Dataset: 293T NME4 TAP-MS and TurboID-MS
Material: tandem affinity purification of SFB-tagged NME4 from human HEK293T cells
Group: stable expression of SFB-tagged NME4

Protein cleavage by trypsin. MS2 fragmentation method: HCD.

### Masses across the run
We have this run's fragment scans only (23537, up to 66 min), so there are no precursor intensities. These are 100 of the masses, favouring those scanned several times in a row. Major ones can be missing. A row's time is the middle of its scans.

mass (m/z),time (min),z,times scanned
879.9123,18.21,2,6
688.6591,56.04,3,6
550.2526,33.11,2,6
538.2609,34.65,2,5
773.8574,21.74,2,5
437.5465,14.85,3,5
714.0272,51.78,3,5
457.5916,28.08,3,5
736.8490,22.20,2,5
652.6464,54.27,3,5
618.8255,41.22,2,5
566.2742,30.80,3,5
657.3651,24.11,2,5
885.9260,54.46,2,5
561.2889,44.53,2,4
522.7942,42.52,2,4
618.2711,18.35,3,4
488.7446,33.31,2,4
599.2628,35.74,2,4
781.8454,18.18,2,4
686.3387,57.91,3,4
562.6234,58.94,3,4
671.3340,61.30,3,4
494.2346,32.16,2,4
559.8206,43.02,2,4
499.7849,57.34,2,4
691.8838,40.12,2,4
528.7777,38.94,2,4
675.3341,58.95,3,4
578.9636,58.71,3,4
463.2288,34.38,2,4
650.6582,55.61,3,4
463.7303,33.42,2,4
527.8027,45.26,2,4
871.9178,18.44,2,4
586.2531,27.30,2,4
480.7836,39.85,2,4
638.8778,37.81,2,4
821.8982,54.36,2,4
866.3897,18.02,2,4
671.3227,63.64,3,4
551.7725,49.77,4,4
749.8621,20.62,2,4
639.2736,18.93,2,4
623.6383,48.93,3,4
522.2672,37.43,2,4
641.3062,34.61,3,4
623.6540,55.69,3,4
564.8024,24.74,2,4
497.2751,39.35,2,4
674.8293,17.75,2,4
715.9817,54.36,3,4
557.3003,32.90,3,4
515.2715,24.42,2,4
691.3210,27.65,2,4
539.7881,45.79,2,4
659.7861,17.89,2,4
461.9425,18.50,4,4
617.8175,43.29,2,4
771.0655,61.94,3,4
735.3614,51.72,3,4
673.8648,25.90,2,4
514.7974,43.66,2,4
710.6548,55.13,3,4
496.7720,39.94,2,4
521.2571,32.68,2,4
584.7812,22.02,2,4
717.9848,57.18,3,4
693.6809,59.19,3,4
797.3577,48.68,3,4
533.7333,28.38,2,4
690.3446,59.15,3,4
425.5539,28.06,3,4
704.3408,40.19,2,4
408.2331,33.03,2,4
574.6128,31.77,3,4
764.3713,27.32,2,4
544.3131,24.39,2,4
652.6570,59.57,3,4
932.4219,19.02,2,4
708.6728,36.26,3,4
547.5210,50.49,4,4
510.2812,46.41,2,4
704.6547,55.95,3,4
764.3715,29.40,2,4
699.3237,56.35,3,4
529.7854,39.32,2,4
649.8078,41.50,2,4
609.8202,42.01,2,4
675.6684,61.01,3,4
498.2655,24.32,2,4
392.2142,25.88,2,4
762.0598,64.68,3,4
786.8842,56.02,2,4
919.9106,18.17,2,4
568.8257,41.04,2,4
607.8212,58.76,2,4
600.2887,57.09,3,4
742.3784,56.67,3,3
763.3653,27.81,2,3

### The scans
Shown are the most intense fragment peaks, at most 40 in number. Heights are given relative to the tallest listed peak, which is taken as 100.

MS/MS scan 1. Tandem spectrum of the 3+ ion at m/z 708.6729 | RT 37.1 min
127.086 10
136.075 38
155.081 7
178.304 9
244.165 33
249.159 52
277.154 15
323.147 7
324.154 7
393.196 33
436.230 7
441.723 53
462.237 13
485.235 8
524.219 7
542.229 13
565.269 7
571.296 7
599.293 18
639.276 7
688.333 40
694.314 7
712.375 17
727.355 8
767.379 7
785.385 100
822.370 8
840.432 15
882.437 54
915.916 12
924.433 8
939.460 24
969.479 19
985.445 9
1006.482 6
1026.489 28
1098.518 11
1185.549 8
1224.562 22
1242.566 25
Hits: {"LYQGHLQEESGPPPESMPK": 0.99}
Source protein: Small ribosomal subunit protein mS40 (MRPS18B, Q9Y676)
Peaks accounted for:
ion	m/z
internal GP-CO	127.09
Y immonium	136.08
internal GP	155.08
y2	244.17
a2	249.16
b2	277.15
internal QGH	323.15
internal PPE	324.15
y7 2+	393.20
internal QGHL	436.23
y8 2+	441.72
b4	462.24
internal PPESM	542.23
a5	571.30
b5	599.29
internal PPPESM	639.28
y6	688.33
b6	712.38
y7	785.39
b7	840.43
y8	882.44
y17-NH3 2+	915.92
y17 2+	924.43
y9	939.46
b8	969.48
y10	1026.49
b9	1098.52
b10	1185.55
b11-H2O	1224.56
b11	1242.57

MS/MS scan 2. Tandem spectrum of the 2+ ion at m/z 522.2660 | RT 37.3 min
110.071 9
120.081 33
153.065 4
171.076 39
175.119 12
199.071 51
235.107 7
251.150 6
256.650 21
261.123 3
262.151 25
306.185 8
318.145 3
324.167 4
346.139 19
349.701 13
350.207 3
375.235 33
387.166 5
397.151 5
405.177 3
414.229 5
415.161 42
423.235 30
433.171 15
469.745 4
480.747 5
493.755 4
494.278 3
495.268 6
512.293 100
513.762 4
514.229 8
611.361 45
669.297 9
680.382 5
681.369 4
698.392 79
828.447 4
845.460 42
Hits: {"[Delta:H(2)C(2)]-GDFSVHISR": 0.90}
Source protein: Nucleoside diphosphate kinase, mitochondrial (NME4, O00746)
Peaks accounted for:
ion	m/z
H immonium	110.07
F immonium	120.08
a2	171.08
y1	175.12
b2	199.07
internal FS	235.11
internal HI	251.15
y4 2+	256.65
y2	262.15
y5 2+	306.19
a3	318.15
internal SVH	324.17
b3	346.14
y6 2+	349.70
y3	375.24
a4	405.18
y7-H2O 2+	414.23
b4-H2O	415.16
y7 2+	423.24
b4	433.17
y8 2+	480.75
y4-H2O	494.28
y4-NH3	495.27
y4	512.29
b5-H2O	514.23
y5	611.36
b6	669.30
y6-H2O	680.38
y6-NH3	681.37
y6	698.39
y7	845.46

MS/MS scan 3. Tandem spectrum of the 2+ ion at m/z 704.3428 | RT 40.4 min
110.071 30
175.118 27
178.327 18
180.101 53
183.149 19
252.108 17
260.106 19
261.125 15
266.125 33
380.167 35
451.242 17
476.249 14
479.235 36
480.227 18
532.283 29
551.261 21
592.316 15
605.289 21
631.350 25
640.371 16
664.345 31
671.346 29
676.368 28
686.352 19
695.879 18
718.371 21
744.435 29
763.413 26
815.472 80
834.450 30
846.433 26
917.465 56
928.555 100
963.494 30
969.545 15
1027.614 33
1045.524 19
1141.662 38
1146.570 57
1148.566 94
Hits: {"MQGQEAVLAMSSR": 0.90}
Source protein: Splicing factor 3B subunit 3 (SF3B3, Q15393)
Peaks accounted for:
ion	m/z
y1	175.12
b2	260.11
y4	480.23
y5	551.26
y6	664.35
y7	763.41
y8	834.45
y9	963.49
y11	1148.57
Likely co-fragmented peptide: AGHNVIALVGGATAR (2+, m/z 703.90): b3 266.13, b4 380.17, b5 479.24, y6 532.28, b6 592.32, y7 631.35, y8 744.44, y9 815.47, y10 928.56, y12 1141.66

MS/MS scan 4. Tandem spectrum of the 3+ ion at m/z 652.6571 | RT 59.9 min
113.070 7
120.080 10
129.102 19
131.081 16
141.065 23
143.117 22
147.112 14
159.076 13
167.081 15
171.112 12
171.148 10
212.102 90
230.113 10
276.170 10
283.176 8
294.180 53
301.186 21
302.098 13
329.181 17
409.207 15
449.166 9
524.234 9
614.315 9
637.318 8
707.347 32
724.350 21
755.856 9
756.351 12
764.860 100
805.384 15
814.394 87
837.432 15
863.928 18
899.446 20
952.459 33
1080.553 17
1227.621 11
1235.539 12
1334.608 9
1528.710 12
Hits: {"GTAVVN[Deamidated]GEFKDLSLDDFK": 0.99}
Source protein: Thioredoxin-dependent peroxide reductase, mitochondrial (PRDX3, P30048)
Peaks accounted for:
ion	m/z
F immonium	120.08
y1-H2O	129.10
a2	131.08
b2-H2O	141.07
internal AV-CO	143.12
y1	147.11
b2	159.08
internal AV	171.11
b3-H2O	212.10
b3	230.11
y2-H2O	276.17
y2	294.18
a4	301.19
internal N[Deamidated]GE	302.10
b4	329.18
y3	409.21
internal N[Deamidated]GEF	449.17
y4	524.23
y10 2+	614.32
y5	637.32
y12 2+	707.35
y6	724.35
y13-H2O 2+	755.86
y13-NH3 2+	756.35
y13 2+	764.86
y14-H2O 2+	805.38
y14 2+	814.39
y7	837.43
y15 2+	863.93
y16 2+	899.45
y8	952.46
y9	1080.55
y10	1227.62
y13	1528.71

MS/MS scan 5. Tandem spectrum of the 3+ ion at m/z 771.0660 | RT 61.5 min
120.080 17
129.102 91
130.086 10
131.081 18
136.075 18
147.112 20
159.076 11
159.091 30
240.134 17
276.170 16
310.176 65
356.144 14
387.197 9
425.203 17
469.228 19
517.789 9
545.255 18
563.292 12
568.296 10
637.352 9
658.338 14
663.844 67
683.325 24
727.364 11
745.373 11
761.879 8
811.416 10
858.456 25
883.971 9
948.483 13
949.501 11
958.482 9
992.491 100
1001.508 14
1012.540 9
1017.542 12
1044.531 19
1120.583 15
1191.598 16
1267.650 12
Hits: {"SAEKEISLWFKPEELVDYK": 0.99}
Source protein: Nucleoside diphosphate kinase B (NME2, P22392)
Peaks accounted for:
ion	m/z
F immonium	120.08
y1-H2O	129.10
y1-NH3	130.09
a2	131.08
Y immonium	136.08
y1	147.11
b2	159.08
W immonium	159.09
internal FK	276.17
y2	310.18
internal PEE	356.14
y3	425.20
internal PEEL	469.23
b5	545.26
internal PEELV	568.30
y5	637.35
b6	658.34
internal PEELVD	683.33
y11 2+	727.36
b7	745.37
b8	858.46
y14 2+	883.97
y15 2+	948.48
y8	992.49
b17 2+	1001.51
y16 2+	1012.54
b9	1044.53
y9	1120.58
b10	1191.60
y10	1267.65

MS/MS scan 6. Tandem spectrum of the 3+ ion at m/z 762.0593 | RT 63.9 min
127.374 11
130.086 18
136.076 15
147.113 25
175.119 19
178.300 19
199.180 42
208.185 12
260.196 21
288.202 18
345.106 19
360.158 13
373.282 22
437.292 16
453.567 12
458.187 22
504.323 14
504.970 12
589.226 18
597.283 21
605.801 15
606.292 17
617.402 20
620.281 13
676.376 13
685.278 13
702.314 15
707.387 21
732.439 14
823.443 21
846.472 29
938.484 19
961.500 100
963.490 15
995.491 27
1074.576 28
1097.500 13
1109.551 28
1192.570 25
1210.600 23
Hits: {"IITHPNFN[Deamidated]GNTLDNDIMLIK": 0.98}
Source protein: Trypsin (P00761, Sus scrofa), a common contaminant
Peaks accounted for:
ion	m/z
y1-NH3	130.09
y1	147.11
a2	199.18
y2	260.20
internal DND	345.11
internal DIM	360.16
y3	373.28
internal LDND	458.19
y4	504.32
b11-NH3 2+	597.28
b11 2+	605.80
y5	617.40
b6	676.38
y6	732.44
b7	823.44
y7	846.47
b8	938.48
y8	961.50
b9	995.49
y9	1074.58
b10	1109.55
b11-H2O	1192.57
b11	1210.60

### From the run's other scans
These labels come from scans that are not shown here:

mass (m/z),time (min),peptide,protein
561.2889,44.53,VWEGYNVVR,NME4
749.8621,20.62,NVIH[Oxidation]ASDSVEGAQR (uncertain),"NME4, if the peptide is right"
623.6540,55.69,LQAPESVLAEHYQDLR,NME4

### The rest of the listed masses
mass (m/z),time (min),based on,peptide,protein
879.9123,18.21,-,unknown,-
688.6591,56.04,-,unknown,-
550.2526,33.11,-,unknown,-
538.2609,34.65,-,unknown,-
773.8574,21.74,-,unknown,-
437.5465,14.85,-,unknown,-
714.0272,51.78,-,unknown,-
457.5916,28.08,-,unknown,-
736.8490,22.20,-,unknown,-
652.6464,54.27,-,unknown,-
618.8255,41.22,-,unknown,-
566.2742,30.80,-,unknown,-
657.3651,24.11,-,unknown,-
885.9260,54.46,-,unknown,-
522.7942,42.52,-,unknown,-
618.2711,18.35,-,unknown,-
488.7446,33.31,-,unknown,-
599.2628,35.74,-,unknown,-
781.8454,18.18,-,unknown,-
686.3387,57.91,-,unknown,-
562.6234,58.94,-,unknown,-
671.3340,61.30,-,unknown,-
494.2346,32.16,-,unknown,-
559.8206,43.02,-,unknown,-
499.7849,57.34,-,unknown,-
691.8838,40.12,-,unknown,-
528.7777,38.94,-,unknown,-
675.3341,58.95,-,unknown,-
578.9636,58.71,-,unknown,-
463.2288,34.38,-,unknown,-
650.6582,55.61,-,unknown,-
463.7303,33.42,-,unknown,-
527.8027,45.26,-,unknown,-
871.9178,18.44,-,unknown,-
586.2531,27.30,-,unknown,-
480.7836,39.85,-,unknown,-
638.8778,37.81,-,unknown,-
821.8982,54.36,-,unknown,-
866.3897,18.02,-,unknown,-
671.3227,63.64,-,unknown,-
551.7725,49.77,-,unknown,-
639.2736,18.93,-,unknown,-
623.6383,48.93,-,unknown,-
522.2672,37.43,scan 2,[Delta:H(2)C(2)]-GDFSVHISR,NME4
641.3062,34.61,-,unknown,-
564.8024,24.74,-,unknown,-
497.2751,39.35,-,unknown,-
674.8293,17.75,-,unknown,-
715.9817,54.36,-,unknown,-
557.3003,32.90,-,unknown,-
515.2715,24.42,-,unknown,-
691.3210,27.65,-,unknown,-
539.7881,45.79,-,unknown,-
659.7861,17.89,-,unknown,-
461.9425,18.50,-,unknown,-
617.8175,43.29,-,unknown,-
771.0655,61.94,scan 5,SAEKEISLWFKPEELVDYK,NME2
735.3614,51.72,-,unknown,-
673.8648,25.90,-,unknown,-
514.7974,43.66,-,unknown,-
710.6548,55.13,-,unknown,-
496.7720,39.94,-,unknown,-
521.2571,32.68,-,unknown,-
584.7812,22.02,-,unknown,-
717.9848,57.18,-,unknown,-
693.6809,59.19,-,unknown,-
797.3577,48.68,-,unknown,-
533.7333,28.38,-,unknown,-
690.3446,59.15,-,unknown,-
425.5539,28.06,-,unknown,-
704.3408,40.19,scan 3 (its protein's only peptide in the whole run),MQGQEAVLAMSSR,SF3B3 (rests on one peptide)
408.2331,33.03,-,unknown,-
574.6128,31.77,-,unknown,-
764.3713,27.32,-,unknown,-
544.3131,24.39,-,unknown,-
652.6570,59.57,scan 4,GTAVVN[Deamidated]GEFKDLSLDDFK,PRDX3
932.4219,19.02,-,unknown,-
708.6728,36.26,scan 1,LYQGHLQEESGPPPESMPK,MRPS18B
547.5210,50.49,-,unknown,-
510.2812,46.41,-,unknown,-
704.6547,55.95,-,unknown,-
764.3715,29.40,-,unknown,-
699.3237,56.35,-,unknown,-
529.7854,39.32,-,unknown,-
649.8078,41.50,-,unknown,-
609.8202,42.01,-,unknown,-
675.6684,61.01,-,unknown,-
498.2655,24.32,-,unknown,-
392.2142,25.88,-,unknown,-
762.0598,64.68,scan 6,IITHPNFN[Deamidated]GNTLDNDIMLIK,"Trypsin (P00761) of Sus scrofa, a contaminant"
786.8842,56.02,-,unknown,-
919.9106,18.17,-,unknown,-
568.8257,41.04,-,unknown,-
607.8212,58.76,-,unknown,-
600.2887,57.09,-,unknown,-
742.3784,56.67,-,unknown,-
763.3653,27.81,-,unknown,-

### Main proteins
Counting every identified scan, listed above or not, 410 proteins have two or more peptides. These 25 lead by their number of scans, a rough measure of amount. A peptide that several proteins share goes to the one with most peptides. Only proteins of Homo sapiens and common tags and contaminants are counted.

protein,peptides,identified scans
"Nucleoside diphosphate kinase, mitochondrial (NME4, O00746)",106,2022
"Keratin, type II cytoskeletal 1 (KRT1, P04264), a common contaminant",40,95
"Keratin, type I cytoskeletal 10 (KRT10, P13645), a common contaminant",38,75
"Thioredoxin-dependent peroxide reductase, mitochondrial (PRDX3, P30048)",27,71
"Keratin, type II cytoskeletal 2 epidermal (KRT2, P35908), a common contaminant",41,64
"Leucine-rich PPR motif-containing protein, mitochondrial (LRPPRC, P42704)",45,56
"Trypsin (P00761, Sus scrofa), a common contaminant",13,52
"Isoform 2 of 5'-nucleotidase domain-containing protein 2 (NT5DC2, Q9H857-2)",23,47
"Nucleoside diphosphate kinase A (NME1, P15531) (or a close relative)",13,47
"Keratin, type I cytoskeletal 9 (KRT9, P35527), a common contaminant",24,44
"Tubulin beta chain (TUBB, P07437)",22,40
"60 kDa heat shock protein, mitochondrial (HSPD1, P10809)",27,38
"Stress-70 protein, mitochondrial (HSPA9, P38646)",19,32
"Tubulin alpha-1B chain (TUBA1B, P68363) (or a close relative)",17,30
"Actin, cytoplasmic 2 (ACTG1, P63261) (or a close relative)",19,29
"Nucleolar RNA helicase 2 (DDX21, Q9NR30)",23,27
"Glutamate dehydrogenase 1, mitochondrial (GLUD1, P00367)",17,27
"Endoplasmic reticulum chaperone BiP (HSPA5, P11021)",22,26
"ATP synthase F(1) complex subunit beta, mitochondrial (ATP5F1B, P06576)",21,26
"Heat shock cognate 71 kDa protein (HSPA8, P11142)",19,25
"Lipoamide acyltransferase component of branched-chain alpha-keto acid dehydrogenase complex, mitochondrial (DBT, P11182)",12,25
"Mitochondrial intermediate peptidase (MIPEP, Q99797)",14,23
"Dihydrolipoyllysine-residue acetyltransferase component of pyruvate dehydrogenase complex, mitochondrial (DLAT, P10515)",16,22
"Elongation factor Tu, mitochondrial (TUFM, P49411)",16,22
"Pyrroline-5-carboxylate reductase 1, mitochondrial (PYCR1, P32322)",15,21